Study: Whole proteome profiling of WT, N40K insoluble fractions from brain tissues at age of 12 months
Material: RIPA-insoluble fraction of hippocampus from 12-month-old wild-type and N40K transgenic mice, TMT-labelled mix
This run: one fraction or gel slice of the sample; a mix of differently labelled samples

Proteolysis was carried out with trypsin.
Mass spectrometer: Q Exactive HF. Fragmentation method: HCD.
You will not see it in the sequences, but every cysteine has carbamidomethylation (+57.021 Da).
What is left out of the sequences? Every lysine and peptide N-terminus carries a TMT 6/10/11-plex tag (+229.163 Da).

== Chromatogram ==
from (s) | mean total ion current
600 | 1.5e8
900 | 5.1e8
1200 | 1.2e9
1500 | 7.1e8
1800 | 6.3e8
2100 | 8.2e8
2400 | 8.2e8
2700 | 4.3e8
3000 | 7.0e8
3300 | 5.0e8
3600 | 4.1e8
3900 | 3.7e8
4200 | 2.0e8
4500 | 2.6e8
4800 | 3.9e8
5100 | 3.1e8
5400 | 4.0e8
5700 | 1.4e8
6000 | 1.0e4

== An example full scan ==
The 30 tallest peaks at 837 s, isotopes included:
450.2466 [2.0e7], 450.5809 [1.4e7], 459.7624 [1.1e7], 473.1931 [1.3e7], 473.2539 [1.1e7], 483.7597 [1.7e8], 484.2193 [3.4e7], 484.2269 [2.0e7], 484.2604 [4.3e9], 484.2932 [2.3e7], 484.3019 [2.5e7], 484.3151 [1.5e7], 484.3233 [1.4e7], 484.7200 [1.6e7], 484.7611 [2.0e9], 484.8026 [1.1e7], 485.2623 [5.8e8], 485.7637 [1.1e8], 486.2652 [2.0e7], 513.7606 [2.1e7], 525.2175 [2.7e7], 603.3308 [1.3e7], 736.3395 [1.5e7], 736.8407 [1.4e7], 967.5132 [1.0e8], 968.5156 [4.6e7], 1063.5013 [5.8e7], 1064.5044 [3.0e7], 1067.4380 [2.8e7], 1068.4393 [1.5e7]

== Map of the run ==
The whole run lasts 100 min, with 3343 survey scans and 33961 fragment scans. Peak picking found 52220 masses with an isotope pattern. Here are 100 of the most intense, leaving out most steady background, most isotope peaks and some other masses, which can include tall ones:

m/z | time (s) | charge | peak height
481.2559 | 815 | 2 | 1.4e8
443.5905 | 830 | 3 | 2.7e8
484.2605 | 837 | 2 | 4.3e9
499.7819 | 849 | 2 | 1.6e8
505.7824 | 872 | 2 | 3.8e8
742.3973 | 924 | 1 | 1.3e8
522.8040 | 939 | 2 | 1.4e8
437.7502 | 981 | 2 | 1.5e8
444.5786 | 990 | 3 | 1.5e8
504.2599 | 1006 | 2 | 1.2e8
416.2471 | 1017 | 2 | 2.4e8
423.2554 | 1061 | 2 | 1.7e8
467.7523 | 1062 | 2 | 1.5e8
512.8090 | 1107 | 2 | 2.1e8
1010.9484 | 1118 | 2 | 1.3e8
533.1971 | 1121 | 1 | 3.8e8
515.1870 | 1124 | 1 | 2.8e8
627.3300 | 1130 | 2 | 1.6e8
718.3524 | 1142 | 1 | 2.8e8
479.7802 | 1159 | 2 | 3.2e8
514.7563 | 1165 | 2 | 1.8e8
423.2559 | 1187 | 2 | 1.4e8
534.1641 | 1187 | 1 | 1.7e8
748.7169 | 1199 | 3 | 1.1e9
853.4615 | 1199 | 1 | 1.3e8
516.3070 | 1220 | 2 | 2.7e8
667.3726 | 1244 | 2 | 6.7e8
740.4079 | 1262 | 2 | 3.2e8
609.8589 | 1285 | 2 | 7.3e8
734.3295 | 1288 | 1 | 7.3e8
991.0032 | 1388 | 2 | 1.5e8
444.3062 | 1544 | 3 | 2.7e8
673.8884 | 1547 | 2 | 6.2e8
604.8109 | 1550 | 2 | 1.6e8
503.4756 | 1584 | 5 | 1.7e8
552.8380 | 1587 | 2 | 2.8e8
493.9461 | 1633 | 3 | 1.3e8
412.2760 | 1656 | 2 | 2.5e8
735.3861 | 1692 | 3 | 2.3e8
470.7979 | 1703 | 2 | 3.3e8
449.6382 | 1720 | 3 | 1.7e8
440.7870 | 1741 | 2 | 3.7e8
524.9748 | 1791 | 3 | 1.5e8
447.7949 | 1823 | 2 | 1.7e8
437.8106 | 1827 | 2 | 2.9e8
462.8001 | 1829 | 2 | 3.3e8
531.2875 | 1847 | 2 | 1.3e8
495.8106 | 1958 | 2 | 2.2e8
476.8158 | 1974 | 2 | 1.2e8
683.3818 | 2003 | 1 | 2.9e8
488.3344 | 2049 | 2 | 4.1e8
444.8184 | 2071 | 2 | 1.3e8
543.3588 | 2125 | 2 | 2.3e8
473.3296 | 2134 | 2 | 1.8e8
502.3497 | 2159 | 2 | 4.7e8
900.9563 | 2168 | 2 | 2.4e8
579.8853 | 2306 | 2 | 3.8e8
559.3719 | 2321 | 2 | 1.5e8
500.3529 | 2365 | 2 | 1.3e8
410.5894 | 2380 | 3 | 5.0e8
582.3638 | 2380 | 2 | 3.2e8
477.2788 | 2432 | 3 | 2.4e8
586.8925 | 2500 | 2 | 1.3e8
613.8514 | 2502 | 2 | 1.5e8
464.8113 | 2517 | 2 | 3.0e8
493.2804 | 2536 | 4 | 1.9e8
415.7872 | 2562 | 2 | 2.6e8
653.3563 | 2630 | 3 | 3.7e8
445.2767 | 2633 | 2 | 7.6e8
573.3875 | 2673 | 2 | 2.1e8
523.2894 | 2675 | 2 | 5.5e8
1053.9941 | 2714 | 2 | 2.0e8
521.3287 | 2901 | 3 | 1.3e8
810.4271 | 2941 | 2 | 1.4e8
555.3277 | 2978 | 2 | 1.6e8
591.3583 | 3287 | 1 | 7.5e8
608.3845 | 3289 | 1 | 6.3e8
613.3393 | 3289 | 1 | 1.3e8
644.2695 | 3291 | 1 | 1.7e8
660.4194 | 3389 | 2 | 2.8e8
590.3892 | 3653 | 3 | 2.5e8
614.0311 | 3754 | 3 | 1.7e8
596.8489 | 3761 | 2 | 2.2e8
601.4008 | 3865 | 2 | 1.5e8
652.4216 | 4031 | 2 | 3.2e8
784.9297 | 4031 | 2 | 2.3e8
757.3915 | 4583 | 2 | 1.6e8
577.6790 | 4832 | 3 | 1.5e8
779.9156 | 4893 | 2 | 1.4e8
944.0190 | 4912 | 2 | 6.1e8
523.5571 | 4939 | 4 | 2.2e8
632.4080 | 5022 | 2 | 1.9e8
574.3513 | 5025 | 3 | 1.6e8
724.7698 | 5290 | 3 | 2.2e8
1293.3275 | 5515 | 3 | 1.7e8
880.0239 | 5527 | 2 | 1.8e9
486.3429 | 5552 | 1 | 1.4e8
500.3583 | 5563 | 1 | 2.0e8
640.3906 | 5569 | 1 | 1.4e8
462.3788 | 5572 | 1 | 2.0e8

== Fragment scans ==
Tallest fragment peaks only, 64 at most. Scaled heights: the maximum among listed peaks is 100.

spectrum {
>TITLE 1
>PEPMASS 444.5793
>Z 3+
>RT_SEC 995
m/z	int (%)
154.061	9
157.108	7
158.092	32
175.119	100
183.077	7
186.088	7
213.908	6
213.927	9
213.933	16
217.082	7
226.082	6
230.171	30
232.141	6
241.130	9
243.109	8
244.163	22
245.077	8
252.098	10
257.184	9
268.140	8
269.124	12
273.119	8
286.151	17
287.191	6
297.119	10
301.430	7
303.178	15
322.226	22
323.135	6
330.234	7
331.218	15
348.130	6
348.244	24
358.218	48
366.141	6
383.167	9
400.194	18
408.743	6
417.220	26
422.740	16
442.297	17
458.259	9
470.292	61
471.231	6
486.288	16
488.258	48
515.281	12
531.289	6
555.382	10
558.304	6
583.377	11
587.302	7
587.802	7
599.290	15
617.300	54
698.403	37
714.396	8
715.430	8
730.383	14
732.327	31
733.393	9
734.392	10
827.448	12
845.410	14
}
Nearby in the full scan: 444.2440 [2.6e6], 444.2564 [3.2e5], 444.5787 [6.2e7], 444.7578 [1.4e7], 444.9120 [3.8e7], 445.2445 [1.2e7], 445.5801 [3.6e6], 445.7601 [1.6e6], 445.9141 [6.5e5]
First choice: TRIDEANQR (secure, 99%)
Marked peaks: 157.108 (y1-H2O) | 158.092 (y1-NH3) | 175.119 (y1) | 186.088 (int(AN)) | 217.082 (int(DE-CO)) | 230.171 (intact tag) | 243.109 (int(NQ)) | 244.163 (b2++) | 245.077 (int(DE)) | 286.151 (y2-NH3) | 303.178 (y2) | 331.218 (b1) | 358.218 (b4++) | 400.194 (y3-NH3) | 417.220 (y3) | 422.740 (b5++) | 458.259 (b6++) | 470.292 (b2-NH3) | 471.231 (y4-NH3) | 488.258 (y4) | 515.281 (b7++) | 583.377 (b3-NH3) | 599.290 (y5-H2O) | 617.300 (y5) | 698.403 (b4-NH3) | 715.430 (b4) | 732.327 (y6) | 827.448 (b5-NH3) | 845.410 (y7)

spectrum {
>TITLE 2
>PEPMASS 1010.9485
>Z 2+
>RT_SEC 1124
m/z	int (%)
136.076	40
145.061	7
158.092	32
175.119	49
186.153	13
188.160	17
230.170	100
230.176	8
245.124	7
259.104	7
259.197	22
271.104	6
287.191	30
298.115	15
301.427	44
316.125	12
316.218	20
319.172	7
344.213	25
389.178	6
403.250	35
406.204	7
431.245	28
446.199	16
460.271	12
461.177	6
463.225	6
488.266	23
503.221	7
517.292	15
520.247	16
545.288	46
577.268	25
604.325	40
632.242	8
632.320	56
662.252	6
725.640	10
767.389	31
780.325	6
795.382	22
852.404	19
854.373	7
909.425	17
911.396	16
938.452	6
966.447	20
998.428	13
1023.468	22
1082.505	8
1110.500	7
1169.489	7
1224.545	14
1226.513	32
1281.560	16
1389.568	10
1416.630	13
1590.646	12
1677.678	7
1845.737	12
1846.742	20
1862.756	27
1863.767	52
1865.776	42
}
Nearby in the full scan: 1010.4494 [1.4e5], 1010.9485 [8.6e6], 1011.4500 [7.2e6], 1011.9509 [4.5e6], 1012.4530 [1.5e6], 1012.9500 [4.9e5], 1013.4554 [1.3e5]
First choice: GGSGGSYGGGGSGGGYGGGSGSR (secure, 99%)
Marked peaks: 136.076 (imm Y) | 145.061 (int(GS)) | 158.092 (y1-NH3) | 175.119 (y1) | 230.170 (intact tag) | 245.124 (y2-NH3) | 259.104 (int(GSGG)) | 259.197 (a1) | 287.191 (b1) | 316.218 (a2) | 319.172 (y3) | 344.213 (b2) | 389.178 (y4-NH3) | 403.250 (a3) | 406.204 (y4) | 431.245 (b3) | 446.199 (y5-NH3) | 460.271 (a4) | 463.225 (y5) | 488.266 (b4) | 503.221 (y6-NH3) | 517.292 (a5) | 520.247 (y6) | 545.288 (b5) | 577.268 (y7) | 604.325 (a6) | 632.320 (b6) | 767.389 (a7) | 780.325 (y9-NH3) | 795.382 (b7) | 852.404 (b8) | 854.373 (y10) | 909.425 (b9) | 911.396 (y11) | 938.452 (a10) | 966.447 (b10) | 998.428 (y12) | 1023.468 (b11) | 1082.505 (a12) | 1110.500 (b12) | 1169.489 (y15) | 1224.545 (b14) | 1226.513 (y16) | 1281.560 (b15) | 1389.568 (y17) | 1590.646 (y20) | 1677.678 (y21)

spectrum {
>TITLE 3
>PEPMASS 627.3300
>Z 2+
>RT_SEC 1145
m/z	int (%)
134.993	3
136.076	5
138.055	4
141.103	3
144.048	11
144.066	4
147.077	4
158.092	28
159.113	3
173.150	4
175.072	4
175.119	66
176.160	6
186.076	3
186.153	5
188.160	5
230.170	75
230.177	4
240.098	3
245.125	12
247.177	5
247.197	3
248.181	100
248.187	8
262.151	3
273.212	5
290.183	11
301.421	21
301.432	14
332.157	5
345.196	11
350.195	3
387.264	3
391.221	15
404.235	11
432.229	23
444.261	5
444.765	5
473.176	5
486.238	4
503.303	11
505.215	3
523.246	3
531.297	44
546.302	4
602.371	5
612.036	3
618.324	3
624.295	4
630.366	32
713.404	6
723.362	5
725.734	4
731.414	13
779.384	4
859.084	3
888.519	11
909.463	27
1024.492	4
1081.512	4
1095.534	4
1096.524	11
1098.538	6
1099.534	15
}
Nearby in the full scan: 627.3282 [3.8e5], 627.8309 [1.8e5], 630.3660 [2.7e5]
First choice: DSVVTSSSSR (secure, 99%)
Marked peaks: 147.077 (int(SS-CO)) | 158.092 (y1-NH3) | 175.072 (int(SS)) | 175.119 (y1) | 230.170 (intact tag) | 245.125 (y2-NH3) | 262.151 (y2) | 332.157 (y3-NH3) | 345.196 (b1) | 404.235 (a2) | 432.229 (b2) | 503.303 (a3) | 523.246 (y5) | 531.297 (b3) | 602.371 (a4) | 618.324 (precursor-H2O++) | 624.295 (y6) | 630.366 (b4) | 713.404 (b5-H2O) | 723.362 (y7) | 731.414 (b5) | 909.463 (y9)

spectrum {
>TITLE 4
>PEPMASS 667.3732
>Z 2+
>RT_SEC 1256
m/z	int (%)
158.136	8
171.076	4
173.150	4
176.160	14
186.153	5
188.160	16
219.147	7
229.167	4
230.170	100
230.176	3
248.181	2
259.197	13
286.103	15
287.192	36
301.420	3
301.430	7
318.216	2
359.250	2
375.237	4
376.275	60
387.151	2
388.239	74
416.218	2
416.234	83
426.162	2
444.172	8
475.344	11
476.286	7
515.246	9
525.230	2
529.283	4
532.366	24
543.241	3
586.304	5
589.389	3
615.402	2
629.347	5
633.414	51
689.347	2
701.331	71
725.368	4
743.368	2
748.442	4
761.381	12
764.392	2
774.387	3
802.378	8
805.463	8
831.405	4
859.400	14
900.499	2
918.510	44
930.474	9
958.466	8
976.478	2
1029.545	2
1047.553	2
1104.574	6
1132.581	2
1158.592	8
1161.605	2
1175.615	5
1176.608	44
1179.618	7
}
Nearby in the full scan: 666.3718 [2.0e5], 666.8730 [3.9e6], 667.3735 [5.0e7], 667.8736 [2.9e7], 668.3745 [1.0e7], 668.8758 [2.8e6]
First choice: GEP[Oxidation]GDTGVK (probable, 90%)
Marked peaks: 171.076 (int(P[Oxidation]G)) | 230.170 (intact tag) | 259.197 (a1) | 286.103 (int(P[Oxidation]GD)) | 287.192 (b1) | 359.250 (y1-NH3) | 376.275 (y1) | 387.151 (int(P[Oxidation]GDT)) | 388.239 (a2) | 416.234 (b2) | 444.172 (int(P[Oxidation]GDTG)) | 475.344 (y2) | 529.283 (b3) | 532.366 (y3) | 543.241 (int(P[Oxidation]GDTGV)) | 586.304 (b4) | 615.402 (y4-H2O) | 633.414 (y4) | 701.331 (b5) | 748.442 (y5) | 774.387 (a6) | 802.378 (b6) | 805.463 (y6) | 831.405 (a7) | 859.400 (b7) | 900.499 (y7-H2O) | 918.510 (y7) | 930.474 (a8) | 958.466 (b8) | 1029.545 (y8-H2O) | 1047.553 (y8)

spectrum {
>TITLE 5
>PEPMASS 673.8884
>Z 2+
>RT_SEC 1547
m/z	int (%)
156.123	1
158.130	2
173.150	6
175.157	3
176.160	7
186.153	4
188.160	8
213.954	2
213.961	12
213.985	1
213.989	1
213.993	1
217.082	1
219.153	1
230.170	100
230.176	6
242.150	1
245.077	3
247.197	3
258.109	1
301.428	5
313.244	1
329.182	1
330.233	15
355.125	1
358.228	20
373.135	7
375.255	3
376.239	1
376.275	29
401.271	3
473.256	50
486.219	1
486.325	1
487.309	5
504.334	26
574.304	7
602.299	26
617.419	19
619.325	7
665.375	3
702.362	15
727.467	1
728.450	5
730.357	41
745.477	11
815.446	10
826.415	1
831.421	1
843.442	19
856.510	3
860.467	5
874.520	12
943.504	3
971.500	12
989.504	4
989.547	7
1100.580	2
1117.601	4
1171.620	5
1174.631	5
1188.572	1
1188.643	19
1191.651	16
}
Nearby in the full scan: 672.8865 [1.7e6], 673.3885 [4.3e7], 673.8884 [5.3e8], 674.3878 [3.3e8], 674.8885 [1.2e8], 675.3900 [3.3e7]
First choice: QDEQLQK (secure, 99%)
Marked peaks: 217.082 (int(DE-CO)) | 230.170 (intact tag) | 242.150 (int(QL)) | 245.077 (int(DE)) | 258.109 (int(EQ)) | 330.233 (a1) | 355.125 (int(DEQ-H2O)) | 358.228 (b1) | 373.135 (int(DEQ)) | 376.275 (y1) | 473.256 (b2) | 486.219 (int(DEQL)) | 486.325 (y2-H2O) | 487.309 (y2-NH3) | 504.334 (y2) | 574.304 (a3) | 602.299 (b3) | 617.419 (y3) | 665.375 (precursor-NH3++) | 702.362 (a4) | 727.467 (y4-H2O) | 728.450 (y4-NH3) | 730.357 (b4) | 745.477 (y4) | 815.446 (a5) | 826.415 (b5-NH3) | 843.442 (b5) | 856.510 (y5-H2O) | 874.520 (y5) | 943.504 (a6) | 971.500 (b6) | 989.547 (y6)

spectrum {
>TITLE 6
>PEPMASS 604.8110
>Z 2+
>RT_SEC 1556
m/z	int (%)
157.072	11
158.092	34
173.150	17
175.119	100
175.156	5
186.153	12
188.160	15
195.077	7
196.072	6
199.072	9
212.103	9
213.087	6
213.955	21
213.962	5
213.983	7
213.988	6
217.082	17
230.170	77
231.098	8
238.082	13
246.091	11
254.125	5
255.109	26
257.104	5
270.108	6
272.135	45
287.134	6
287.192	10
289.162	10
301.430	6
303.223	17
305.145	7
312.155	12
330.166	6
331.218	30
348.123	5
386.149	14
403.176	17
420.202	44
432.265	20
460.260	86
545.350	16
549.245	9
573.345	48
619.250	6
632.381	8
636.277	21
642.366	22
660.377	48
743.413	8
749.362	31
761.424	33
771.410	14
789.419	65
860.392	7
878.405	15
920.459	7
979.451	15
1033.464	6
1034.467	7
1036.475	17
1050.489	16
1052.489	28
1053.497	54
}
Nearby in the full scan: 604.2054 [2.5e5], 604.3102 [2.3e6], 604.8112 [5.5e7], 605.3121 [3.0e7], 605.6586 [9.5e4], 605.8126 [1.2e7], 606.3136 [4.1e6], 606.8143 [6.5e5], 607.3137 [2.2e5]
First choice: TEISEMNR (secure, 99%)
Marked peaks: 158.092 (y1-NH3) | 175.119 (y1) | 199.072 (int(SE-H2O)) | 217.082 (int(SE)) | 230.170 (intact tag) | 246.091 (int(MN)) | 272.135 (y2-NH3) | 289.162 (y2) | 303.223 (a1) | 312.155 (int(EIS-H2O)) | 330.166 (int(EIS)) | 331.218 (b1) | 348.123 (int(SEM)) | 403.176 (y3-NH3) | 420.202 (y3) | 432.265 (a2) | 460.260 (b2) | 545.350 (a3) | 549.245 (y4) | 573.345 (b3) | 619.250 (y5-NH3) | 632.381 (a4) | 636.277 (y5) | 642.366 (b4-H2O) | 660.377 (b4) | 749.362 (y6) | 761.424 (a5) | 771.410 (b5-H2O) | 789.419 (b5) | 860.392 (y7-H2O) | 878.405 (y7) | 920.459 (b6)

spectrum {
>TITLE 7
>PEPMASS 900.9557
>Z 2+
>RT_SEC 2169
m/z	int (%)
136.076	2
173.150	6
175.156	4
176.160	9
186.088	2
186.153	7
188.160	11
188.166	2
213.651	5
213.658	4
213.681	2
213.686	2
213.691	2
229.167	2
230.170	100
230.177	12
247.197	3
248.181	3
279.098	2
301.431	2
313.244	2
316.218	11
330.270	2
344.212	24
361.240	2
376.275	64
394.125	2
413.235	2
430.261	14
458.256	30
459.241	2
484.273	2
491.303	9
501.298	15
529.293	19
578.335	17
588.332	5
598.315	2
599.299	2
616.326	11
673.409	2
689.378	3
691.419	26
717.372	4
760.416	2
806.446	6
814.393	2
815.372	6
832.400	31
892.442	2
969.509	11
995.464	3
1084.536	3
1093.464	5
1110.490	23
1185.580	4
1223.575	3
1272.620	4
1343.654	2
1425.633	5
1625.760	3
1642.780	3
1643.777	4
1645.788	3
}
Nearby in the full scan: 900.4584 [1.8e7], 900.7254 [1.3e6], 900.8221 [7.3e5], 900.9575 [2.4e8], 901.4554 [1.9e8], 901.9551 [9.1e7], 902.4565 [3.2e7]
First choice: NNASTDYDLSDK (secure, 99%)
Marked peaks: 136.076 (imm Y) | 186.088 (int(NA)) | 230.170 (intact tag) | 279.098 (int(DY)) | 316.218 (a1) | 344.212 (b1) | 376.275 (y1) | 394.125 (int(DYD)) | 430.261 (a2) | 458.256 (b2) | 491.303 (y2) | 501.298 (a3) | 529.293 (b3) | 578.335 (y3) | 588.332 (a4) | 598.315 (b4-H2O) | 599.299 (b4-NH3) | 616.326 (b4) | 673.409 (y4-H2O) | 689.378 (a5) | 691.419 (y4) | 717.372 (b5) | 806.446 (y5) | 814.393 (b6-H2O) | 815.372 (b6-NH3) | 832.400 (b6) | 892.442 (precursor-NH3++) | 969.509 (y6) | 995.464 (b7) | 1084.536 (y7) | 1093.464 (b8-NH3) | 1110.490 (b8) | 1185.580 (y8) | 1223.575 (b9) | 1272.620 (y9) | 1343.654 (y10) | 1425.633 (b11)

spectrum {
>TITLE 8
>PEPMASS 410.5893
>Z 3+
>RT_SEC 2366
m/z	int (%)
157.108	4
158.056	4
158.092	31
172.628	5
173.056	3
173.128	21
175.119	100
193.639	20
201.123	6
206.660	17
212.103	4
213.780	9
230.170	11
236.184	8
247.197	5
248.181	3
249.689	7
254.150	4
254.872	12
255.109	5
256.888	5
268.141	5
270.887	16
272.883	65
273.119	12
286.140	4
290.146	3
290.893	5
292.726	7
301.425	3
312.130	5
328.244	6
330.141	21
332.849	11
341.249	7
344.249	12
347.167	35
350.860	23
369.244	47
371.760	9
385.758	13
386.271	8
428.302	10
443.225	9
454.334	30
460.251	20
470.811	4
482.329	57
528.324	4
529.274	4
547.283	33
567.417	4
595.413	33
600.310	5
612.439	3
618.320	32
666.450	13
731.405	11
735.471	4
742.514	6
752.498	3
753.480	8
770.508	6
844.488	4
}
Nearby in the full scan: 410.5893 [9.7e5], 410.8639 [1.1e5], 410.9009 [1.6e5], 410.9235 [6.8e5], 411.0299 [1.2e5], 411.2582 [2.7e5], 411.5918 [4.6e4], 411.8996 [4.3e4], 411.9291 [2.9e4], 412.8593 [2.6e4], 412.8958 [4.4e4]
First choice: RILASLGDR (secure, 99%)
Marked peaks: 157.108 (y1-H2O) | 158.092 (y1-NH3) | 173.056 (int(GD)) | 173.128 (int(SL-CO)) | 175.119 (y1) | 193.639 (b1++) | 201.123 (int(SL)) | 230.170 (intact tag) | 273.119 (y2-NH3) | 286.140 (int(LGD)) | 290.146 (y2) | 330.141 (y3-NH3) | 347.167 (y3) | 385.758 (b5++) | 386.271 (b1) | 443.225 (y4-NH3) | 460.251 (y4) | 470.811 (b7++) | 482.329 (b2-NH3) | 528.324 (b8++) | 529.274 (y5-H2O) | 547.283 (y5) | 595.413 (b3-NH3) | 600.310 (y6-H2O) | 612.439 (b3) | 618.320 (y6) | 666.450 (b4-NH3) | 731.405 (y7) | 742.514 (a5) | 752.498 (b5-H2O) | 753.480 (b5-NH3) | 770.508 (b5) | 844.488 (y8)

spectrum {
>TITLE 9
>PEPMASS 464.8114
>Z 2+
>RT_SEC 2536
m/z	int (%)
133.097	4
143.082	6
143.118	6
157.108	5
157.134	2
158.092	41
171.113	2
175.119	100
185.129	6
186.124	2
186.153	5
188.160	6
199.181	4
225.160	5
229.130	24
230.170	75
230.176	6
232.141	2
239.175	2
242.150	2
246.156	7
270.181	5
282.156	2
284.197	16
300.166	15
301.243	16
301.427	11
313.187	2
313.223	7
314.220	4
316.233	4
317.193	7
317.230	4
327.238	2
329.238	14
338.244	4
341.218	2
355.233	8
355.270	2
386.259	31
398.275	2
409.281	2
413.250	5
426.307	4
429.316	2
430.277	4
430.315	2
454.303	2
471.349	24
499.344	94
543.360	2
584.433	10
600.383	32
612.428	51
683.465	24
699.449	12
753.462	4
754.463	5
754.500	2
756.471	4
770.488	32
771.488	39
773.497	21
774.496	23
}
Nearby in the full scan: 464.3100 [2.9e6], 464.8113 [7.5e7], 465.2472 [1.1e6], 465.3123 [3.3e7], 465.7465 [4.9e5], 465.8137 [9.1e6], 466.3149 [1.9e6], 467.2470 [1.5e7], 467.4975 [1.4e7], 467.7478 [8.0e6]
First choice: VGLIAAR (secure, 99%)
Marked peaks: 143.082 (int(AA)) | 143.118 (int(GL-CO)) | 157.108 (y1-H2O) | 157.134 (int(IA-CO)) | 158.092 (y1-NH3) | 171.113 (int(GL)) | 175.119 (y1) | 185.129 (int(IA)) | 229.130 (y2-NH3) | 230.170 (intact tag) | 246.156 (y2) | 284.197 (int(GLI)) | 300.166 (y3-NH3) | 301.243 (a1) | 317.193 (y3) | 329.238 (b1) | 355.233 (int(GLIA)) | 386.259 (b2) | 413.250 (y4-NH3) | 430.277 (y4) | 471.349 (a3) | 499.344 (b3) | 543.360 (y5) | 584.433 (a4) | 600.383 (y6) | 612.428 (b4) | 683.465 (b5) | 754.500 (b6)

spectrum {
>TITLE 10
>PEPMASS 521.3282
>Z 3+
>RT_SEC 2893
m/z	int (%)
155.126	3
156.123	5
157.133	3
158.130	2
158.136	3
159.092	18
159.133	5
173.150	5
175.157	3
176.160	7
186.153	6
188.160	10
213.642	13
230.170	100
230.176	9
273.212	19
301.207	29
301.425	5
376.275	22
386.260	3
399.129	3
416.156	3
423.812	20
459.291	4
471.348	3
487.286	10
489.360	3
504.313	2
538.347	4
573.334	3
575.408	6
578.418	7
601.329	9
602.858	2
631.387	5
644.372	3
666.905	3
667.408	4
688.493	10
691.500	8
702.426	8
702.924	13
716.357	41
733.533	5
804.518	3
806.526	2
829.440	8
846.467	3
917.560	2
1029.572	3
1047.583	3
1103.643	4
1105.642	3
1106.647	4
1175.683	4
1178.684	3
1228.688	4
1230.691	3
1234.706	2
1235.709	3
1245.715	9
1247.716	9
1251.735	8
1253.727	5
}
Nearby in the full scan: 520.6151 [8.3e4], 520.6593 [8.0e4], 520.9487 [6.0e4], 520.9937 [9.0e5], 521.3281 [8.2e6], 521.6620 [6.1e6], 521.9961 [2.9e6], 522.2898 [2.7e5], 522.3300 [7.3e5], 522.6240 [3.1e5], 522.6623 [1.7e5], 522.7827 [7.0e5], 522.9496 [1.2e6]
First choice: AWNDIKK (secure, 99%)
Marked peaks: 159.092 (imm W) | 230.170 (intact tag) | 273.212 (a1) | 301.207 (b1) | 376.275 (y1) | 416.156 (int(WND)) | 423.812 (y3++) | 459.291 (a2) | 487.286 (b2) | 538.347 (y5++) | 573.334 (a3) | 601.329 (b3) | 631.387 (y6++) | 716.357 (b4) | 733.533 (y2) | 829.440 (b5)

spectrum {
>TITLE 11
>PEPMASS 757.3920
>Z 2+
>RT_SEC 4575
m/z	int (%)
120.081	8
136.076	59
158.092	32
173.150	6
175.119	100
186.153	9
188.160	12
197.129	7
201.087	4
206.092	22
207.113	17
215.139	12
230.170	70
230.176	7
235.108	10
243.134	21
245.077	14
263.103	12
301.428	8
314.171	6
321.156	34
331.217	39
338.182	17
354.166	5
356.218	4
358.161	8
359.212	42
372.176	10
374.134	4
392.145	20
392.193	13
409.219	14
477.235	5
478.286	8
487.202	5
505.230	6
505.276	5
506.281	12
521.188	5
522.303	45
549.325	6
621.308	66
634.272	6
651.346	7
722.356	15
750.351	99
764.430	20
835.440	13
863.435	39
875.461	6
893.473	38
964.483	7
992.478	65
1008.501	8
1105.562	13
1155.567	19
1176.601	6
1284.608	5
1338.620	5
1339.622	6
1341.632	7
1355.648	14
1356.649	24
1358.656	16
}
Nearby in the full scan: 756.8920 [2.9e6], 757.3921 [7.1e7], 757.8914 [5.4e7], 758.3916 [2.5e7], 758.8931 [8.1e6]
First choice: EFDEIELAYR (secure, 99%)
Marked peaks: 120.081 (imm F) | 136.076 (imm Y) | 158.092 (y1-NH3) | 175.119 (y1) | 207.113 (int(AY-CO)) | 215.139 (int(EI-CO)) | 230.170 (intact tag) | 235.108 (int(AY)) | 243.134 (int(EI)) | 245.077 (int(DE)) | 263.103 (int(FD)) | 314.171 (int(ELA)) | 321.156 (y2-NH3) | 331.217 (a1) | 338.182 (y2) | 354.166 (int(EIE-H2O)) | 356.218 (int(IEL)) | 358.161 (int(DEI)) | 359.212 (b1) | 372.176 (int(EIE)) | 374.134 (int(FDE-H2O)) | 392.145 (int(FDE)) | 392.193 (y3-NH3) | 409.219 (y3) | 477.235 (int(ELAY)) | 478.286 (a2) | 487.202 (int(DEIE)) | 505.230 (int(FDEI)) | 505.276 (y4-NH3) | 506.281 (b2) | 522.303 (y4) | 621.308 (b3) | 651.346 (y5) | 722.356 (a4) | 750.351 (b4) | 764.430 (y6) | 835.440 (a5) | 863.435 (b5) | 875.461 (y7-H2O) | 893.473 (y7) | 964.483 (a6) | 992.478 (b6) | 1008.501 (y8) | 1105.562 (b7) | 1155.567 (y9) | 1176.601 (b8)

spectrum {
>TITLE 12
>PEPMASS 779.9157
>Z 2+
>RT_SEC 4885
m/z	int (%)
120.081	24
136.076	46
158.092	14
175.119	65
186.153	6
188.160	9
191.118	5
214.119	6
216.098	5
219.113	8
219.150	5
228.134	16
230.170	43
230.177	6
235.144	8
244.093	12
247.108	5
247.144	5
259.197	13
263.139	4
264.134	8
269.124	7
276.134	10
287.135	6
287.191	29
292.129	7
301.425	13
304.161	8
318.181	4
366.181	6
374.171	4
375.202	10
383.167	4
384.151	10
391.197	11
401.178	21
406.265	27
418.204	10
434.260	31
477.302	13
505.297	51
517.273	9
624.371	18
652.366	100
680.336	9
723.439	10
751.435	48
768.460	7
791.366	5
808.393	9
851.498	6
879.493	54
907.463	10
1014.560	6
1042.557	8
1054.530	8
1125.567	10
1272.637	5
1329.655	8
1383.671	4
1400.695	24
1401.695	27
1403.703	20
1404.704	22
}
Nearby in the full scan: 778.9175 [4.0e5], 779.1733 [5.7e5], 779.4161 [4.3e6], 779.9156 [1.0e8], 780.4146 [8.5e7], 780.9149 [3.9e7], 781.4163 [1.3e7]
First choice: GFAFVQYVNER (secure, 99%)
Marked peaks: 120.081 (imm F) | 136.076 (imm Y) | 158.092 (y1-NH3) | 175.119 (y1) | 191.118 (int(FA-CO)) | 214.119 (int(VN)) | 216.098 (int(NE-CO)) | 219.113 (int(FA)) | 219.150 (int(FV-CO)) | 228.134 (int(VQ)) | 230.170 (intact tag) | 235.144 (int(YV-CO)) | 244.093 (int(NE)) | 247.144 (int(FV)) | 259.197 (a1) | 263.139 (int(YV)) | 264.134 (int(QY-CO)) | 287.135 (y2-NH3) | 287.191 (b1) | 292.129 (int(QY)) | 304.161 (y2) | 318.181 (int(AFV)) | 366.181 (int(FAF)) | 375.202 (int(FVQ)) | 391.197 (int(VQY)) | 401.178 (y3-NH3) | 406.265 (a2) | 418.204 (y3) | 434.260 (b2) | 477.302 (a3) | 505.297 (b3) | 517.273 (y4) | 624.371 (a4) | 652.366 (b4) | 680.336 (y5) | 723.439 (a5) | 751.435 (b5) | 791.366 (y6-NH3) | 808.393 (y6) | 851.498 (a6) | 879.493 (b6) | 907.463 (y7) | 1014.560 (a7) | 1042.557 (b7) | 1054.530 (y8) | 1125.567 (y9) | 1272.637 (y10)

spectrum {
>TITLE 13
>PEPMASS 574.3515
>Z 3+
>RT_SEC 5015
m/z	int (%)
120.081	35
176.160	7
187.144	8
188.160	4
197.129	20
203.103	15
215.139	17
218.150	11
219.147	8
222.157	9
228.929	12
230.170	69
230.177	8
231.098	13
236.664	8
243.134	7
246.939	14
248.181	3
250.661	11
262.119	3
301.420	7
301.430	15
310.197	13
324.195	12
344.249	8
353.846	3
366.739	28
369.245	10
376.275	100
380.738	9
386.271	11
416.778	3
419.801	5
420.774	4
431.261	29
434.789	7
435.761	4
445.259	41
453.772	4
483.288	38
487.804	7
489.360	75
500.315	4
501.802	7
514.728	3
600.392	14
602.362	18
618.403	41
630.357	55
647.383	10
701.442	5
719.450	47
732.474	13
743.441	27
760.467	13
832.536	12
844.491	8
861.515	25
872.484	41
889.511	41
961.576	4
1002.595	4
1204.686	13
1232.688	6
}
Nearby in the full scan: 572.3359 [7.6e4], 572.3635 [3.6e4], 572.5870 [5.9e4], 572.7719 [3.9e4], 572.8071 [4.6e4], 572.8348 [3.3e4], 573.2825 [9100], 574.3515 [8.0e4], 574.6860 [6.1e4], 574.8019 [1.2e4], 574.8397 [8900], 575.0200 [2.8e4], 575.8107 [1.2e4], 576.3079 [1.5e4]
First choice: RNFLELTELK (secure, 99%)
Marked peaks: 120.081 (imm F) | 187.144 (int(LT-CO)) | 197.129 (int(LT-H2O)) | 203.103 (int(TE-CO)) | 215.139 (int(LT)) | 230.170 (intact tag) | 231.098 (int(TE)) | 243.134 (int(LE)) | 250.661 (b2++) | 262.119 (int(NF)) | 324.195 (b3++) | 376.275 (y1) | 380.738 (b4++) | 386.271 (b1) | 445.259 (b5++) | 483.288 (b2-NH3) | 489.360 (y2) | 500.315 (b2) | 501.802 (b6++) | 600.392 (y3-H2O) | 602.362 (y8-H2O++) | 618.403 (y3) | 630.357 (b3-NH3) | 647.383 (b3) | 701.442 (y4-H2O) | 719.450 (y4) | 732.474 (a4) | 743.441 (b4-NH3) | 760.467 (b4) | 832.536 (y5) | 861.515 (a5) | 872.484 (b5-NH3) | 889.511 (b5) | 961.576 (y6) | 1002.595 (b6) | 1204.686 (a8) | 1232.688 (b8)

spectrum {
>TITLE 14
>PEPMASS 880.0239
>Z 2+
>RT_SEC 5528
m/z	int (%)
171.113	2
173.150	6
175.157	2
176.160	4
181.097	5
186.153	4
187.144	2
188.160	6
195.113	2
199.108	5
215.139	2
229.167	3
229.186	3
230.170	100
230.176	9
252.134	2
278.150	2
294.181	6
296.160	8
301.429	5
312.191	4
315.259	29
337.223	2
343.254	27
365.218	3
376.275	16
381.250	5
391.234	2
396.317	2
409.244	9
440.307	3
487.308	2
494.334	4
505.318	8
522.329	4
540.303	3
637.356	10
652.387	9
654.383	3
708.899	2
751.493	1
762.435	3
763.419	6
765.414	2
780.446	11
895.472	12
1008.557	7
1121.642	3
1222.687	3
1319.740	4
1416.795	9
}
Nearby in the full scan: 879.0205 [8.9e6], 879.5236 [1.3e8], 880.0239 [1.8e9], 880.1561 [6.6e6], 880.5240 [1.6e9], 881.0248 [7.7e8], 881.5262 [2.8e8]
First choice: LPPTLLDQFEK (secure, 99%)
Marked peaks: 171.113 (int(PT-CO)) | 181.097 (int(PT-H2O)) | 187.144 (int(TL-CO)) | 195.113 (int(PP)) | 199.108 (int(PT)) | 215.139 (int(TL)) | 230.170 (intact tag) | 278.150 (int(PPT-H2O)) | 294.181 (int(PTL-H2O)) | 296.160 (int(PPT)) | 312.191 (int(PTL)) | 315.259 (a1) | 343.254 (b1) | 376.275 (y1) | 409.244 (int(PPTL)) | 440.307 (b2) | 487.308 (y2-H2O) | 505.318 (y2) | 522.329 (int(PPTLL)) | 540.303 (int(PTLLD)) | 637.356 (int(PPTLLD)) | 652.387 (y3) | 708.899 (y10++) | 751.493 (b5) | 762.435 (y4-H2O) | 763.419 (y4-NH3) | 780.446 (y4) | 895.472 (y5) | 1008.557 (y6) | 1121.642 (y7) | 1222.687 (y8) | 1319.740 (y9) | 1416.795 (y10)

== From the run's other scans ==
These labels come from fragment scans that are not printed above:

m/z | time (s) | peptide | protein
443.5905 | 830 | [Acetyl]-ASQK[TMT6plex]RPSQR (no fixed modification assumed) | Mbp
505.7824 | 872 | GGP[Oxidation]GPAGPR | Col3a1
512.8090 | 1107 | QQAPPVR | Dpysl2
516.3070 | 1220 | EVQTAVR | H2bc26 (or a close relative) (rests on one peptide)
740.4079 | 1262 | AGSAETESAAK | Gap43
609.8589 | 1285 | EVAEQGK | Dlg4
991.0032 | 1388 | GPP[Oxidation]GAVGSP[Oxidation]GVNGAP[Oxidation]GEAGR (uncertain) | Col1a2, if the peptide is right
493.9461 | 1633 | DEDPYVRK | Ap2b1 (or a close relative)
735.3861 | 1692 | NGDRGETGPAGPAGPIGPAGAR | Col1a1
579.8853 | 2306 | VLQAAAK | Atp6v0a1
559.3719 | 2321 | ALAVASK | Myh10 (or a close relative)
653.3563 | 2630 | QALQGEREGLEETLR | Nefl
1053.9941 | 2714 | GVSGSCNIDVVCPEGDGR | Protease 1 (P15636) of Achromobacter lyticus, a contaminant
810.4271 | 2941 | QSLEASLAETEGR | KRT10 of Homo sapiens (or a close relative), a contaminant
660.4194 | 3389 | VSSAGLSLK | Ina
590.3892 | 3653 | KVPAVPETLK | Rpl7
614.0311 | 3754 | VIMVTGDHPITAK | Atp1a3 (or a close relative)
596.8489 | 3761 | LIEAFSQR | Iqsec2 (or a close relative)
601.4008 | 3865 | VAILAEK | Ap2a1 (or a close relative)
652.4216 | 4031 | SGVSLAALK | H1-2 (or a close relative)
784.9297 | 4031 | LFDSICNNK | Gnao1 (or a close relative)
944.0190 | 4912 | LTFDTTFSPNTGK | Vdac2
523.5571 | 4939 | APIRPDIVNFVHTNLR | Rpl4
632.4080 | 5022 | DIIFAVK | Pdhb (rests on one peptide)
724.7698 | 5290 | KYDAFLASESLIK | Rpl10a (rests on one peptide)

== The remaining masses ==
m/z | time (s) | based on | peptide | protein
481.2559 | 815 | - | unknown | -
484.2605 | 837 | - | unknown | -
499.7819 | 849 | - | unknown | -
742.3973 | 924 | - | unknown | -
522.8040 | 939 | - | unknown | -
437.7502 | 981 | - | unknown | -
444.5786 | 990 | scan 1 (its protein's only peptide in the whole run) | TRIDEANQR | Snap25 (rests on one peptide)
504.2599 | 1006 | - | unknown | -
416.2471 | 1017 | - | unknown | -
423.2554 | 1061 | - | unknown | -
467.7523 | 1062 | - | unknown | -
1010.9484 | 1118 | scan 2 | GGSGGSYGGGGSGGGYGGGSGSR | KRT9 of Homo sapiens (or a close relative), a contaminant
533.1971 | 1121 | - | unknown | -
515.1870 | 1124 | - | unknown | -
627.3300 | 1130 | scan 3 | DSVVTSSSSR | Nid2
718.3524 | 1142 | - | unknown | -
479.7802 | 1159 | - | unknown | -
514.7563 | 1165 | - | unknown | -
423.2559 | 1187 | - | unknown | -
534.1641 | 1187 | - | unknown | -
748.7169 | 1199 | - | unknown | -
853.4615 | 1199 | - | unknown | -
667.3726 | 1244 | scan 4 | GEP[Oxidation]GDTGVK | Col1a1
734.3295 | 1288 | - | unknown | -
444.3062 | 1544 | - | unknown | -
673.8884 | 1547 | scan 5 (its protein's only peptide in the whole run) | QDEQLQK | Clta (rests on one peptide)
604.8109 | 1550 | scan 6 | TEISEMNR | Krt8 (or a close relative)
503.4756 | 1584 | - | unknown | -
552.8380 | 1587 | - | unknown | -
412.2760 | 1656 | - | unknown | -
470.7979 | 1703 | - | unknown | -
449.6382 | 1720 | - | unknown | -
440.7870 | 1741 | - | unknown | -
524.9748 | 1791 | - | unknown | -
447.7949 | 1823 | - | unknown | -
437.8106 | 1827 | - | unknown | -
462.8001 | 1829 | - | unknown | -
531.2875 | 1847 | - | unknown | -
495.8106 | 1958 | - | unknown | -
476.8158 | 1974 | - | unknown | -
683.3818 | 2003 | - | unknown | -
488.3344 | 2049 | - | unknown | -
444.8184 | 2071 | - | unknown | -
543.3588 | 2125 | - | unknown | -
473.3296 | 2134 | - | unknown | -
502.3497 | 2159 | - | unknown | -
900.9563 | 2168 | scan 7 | NNASTDYDLSDK | Rpl3
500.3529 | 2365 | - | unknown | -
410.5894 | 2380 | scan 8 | RILASLGDR | Anks1b
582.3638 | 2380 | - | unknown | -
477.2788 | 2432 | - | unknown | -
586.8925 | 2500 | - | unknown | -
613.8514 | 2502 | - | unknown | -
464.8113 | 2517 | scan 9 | VGLIAAR | Rpl8
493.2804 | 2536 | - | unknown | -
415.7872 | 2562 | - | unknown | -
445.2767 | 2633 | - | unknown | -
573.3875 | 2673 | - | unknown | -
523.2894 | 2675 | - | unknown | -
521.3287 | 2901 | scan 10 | AWNDIKK | Rpl4
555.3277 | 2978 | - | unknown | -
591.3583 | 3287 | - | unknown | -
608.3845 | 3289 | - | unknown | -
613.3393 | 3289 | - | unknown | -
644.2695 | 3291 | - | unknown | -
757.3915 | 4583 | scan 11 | EFDEIELAYR | Grin2b
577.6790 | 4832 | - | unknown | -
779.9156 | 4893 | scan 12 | GFAFVQYVNER | Hnrnpc
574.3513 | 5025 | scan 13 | RNFLELTELK | Atp6v0a1
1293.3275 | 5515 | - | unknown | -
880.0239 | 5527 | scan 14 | LPPTLLDQFEK | Dlgap3
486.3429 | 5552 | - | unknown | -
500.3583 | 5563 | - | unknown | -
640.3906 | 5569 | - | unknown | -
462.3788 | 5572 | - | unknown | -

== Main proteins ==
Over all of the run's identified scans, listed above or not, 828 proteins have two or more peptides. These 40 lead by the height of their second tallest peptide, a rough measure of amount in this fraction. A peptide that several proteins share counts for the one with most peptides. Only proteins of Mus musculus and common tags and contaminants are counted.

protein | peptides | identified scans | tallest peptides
Collagen alpha-1(I) chain (Col1a1, P11087) | 11 | 23 | 6.7e8 2.3e8 4.0e7
V-type proton ATPase 116 kDa subunit a 1 (Atp6v0a1, Q9Z1G4) | 4 | 16 | 3.8e8 1.6e8 3.2e7
Large ribosomal subunit protein uL4 (Rpl4, Q9D8E6) | 6 | 19 | 2.2e8 1.3e8 4.4e7
Sodium/potassium-transporting ATPase subunit alpha-3 (Atp1a3, Q6PIC6) | 10 | 59 | 1.7e8 1.2e8 8.5e7
Myosin-10 (Myh10, Q61879) | 7 | 32 | 1.5e8 9.6e7 8.1e7
Collagen alpha-1(III) chain (Col3a1, P08121) | 7 | 15 | 3.8e8 9.2e7 4.7e7
Spectrin alpha chain, non-erythrocytic 1 (Sptan1, P16546) | 14 | 43 | 1.1e8 8.2e7 5.5e7
Keratin, type I cytoskeletal 9 (KRT9, P35527, Homo sapiens), a common contaminant | 6 | 11 | 1.3e8 6.3e7 4.9e6
Contactin-associated protein 1 (Cntnap1, O54991) | 6 | 36 | 7.3e7 5.9e7 2.1e7
RNA-binding motif protein, X chromosome (Rbmx, Q9WV02) | 8 | 17 | 2.0e8 5.8e7 1.7e7
AP-2 complex subunit beta (Ap2b1, Q9DBG3) | 7 | 16 | 1.3e8 5.5e7 3.5e7
Collagen alpha-2(I) chain (Col1a2, Q01149) | 3 | 8 | 1.5e8 5.5e7 2.0e6
Ras/Rap GTPase-activating protein SynGAP (Syngap1, F6SEU4) | 13 | 34 | 7.1e7 5.4e7 4.5e6
Disks large homolog 4 (Dlg4, Q62108) | 9 | 24 | 7.3e8 5.4e7 1.8e7
Clathrin light chain B (Cltb, Q6IRU5) | 3 | 8 | 7.7e7 5.3e7 4.9e5
AP-2 complex subunit alpha-1 (Ap2a1, P17426) | 6 | 18 | 1.5e8 5.1e7 2.9e7
SH3 and multiple ankyrin repeat domains protein 2 (Shank2, Q80Z38) | 4 | 10 | 6.3e7 5.0e7 4.6e5
IQ motif and SEC7 domain-containing protein 2 (Iqsec2, Q5DU25) | 10 | 32 | 2.2e8 4.9e7 1.3e7
Laminin subunit gamma-1 (Lamc1, P02468) | 6 | 12 | 4.9e7 4.3e7 9.6e5
SH3 and multiple ankyrin repeat domains protein 3 (Shank3, Q4ACU6) | 5 | 10 | 5.8e7 4.2e7 1.2e7
Myosin-9 (Myh9, Q8VDD5) | 5 | 33 | 7.5e7 4.1e7 2.2e7
RNA binding motif protein, X-linked-like-1 (Rbmxl1, Q91VM5) | 2 | 5 | 4.8e7 4.1e7
Disks large-associated protein 2 (Dlgap2, Q8BJ42) | 4 | 16 | 6.3e7 3.6e7 4.1e6
Hexokinase-1 (Hk1, P17710) | 17 | 20 | 1.2e8 3.3e7 3.1e6
Large ribosomal subunit protein uL3 (Rpl3, P27659) | 5 | 15 | 2.4e8 3.1e7 9.0e6
Keratin, type II cytoskeletal 1 (KRT1, P04264, Homo sapiens), a common contaminant | 7 | 11 | 1.2e8 3.0e7 9.0e6
Spectrin beta chain (Sptbn2, Q68FG2) | 6 | 13 | 4.4e7 2.9e7 2.2e7
Arf-GAP with GTPase, ANK repeat and PH domain-containing protein 2 (Agap2, Q3UHD9) | 4 | 9 | 4.0e7 2.9e7 7.7e6
Sarcoplasmic/endoplasmic reticulum calcium ATPase 2 (Atp2a2, O55143) | 5 | 13 | 8.8e7 2.8e7 1.0e7
Agrin (Agrn, A2ASQ1) | 4 | 9 | 3.2e7 2.8e7 8.1e6
Keratin, type I cytoskeletal 18 (Krt18, P05784) | 2 | 3 | 1.1e8 2.8e7
Polyadenylate-binding protein 1 (Pabpc1, P29341) | 8 | 40 | 4.3e7 2.7e7 2.1e7
Nidogen-2 (Nid2, O88322) | 5 | 32 | 1.6e8 2.6e7 7.2e6
Nucleolin (Ncl, P09405) | 4 | 8 | 3.2e7 2.5e7 1.4e7
Glyceraldehyde-3-phosphate dehydrogenase (Gapdh, P16858) | 8 | 23 | 4.2e7 2.4e7 7.2e5
SH3 and multiple ankyrin repeat domains protein 1 (Shank1, D3YZU1) | 10 | 22 | 3.2e7 2.4e7 2.0e7
Neuromodulin (Gap43, P06837) | 5 | 11 | 3.2e8 2.4e7 1.3e7
Sorting and assembly machinery component 50 homolog (Samm50, Q8BGH2) | 3 | 8 | 2.8e7 2.3e7 2.4e6
Ankyrin-2 (Ank2, Q8C8R3) | 6 | 12 | 3.1e7 2.1e7 1.8e6
Myosin-14 (Myh14, Q6URW6) | 8 | 10 | 2.6e7 2.1e7 6.1e6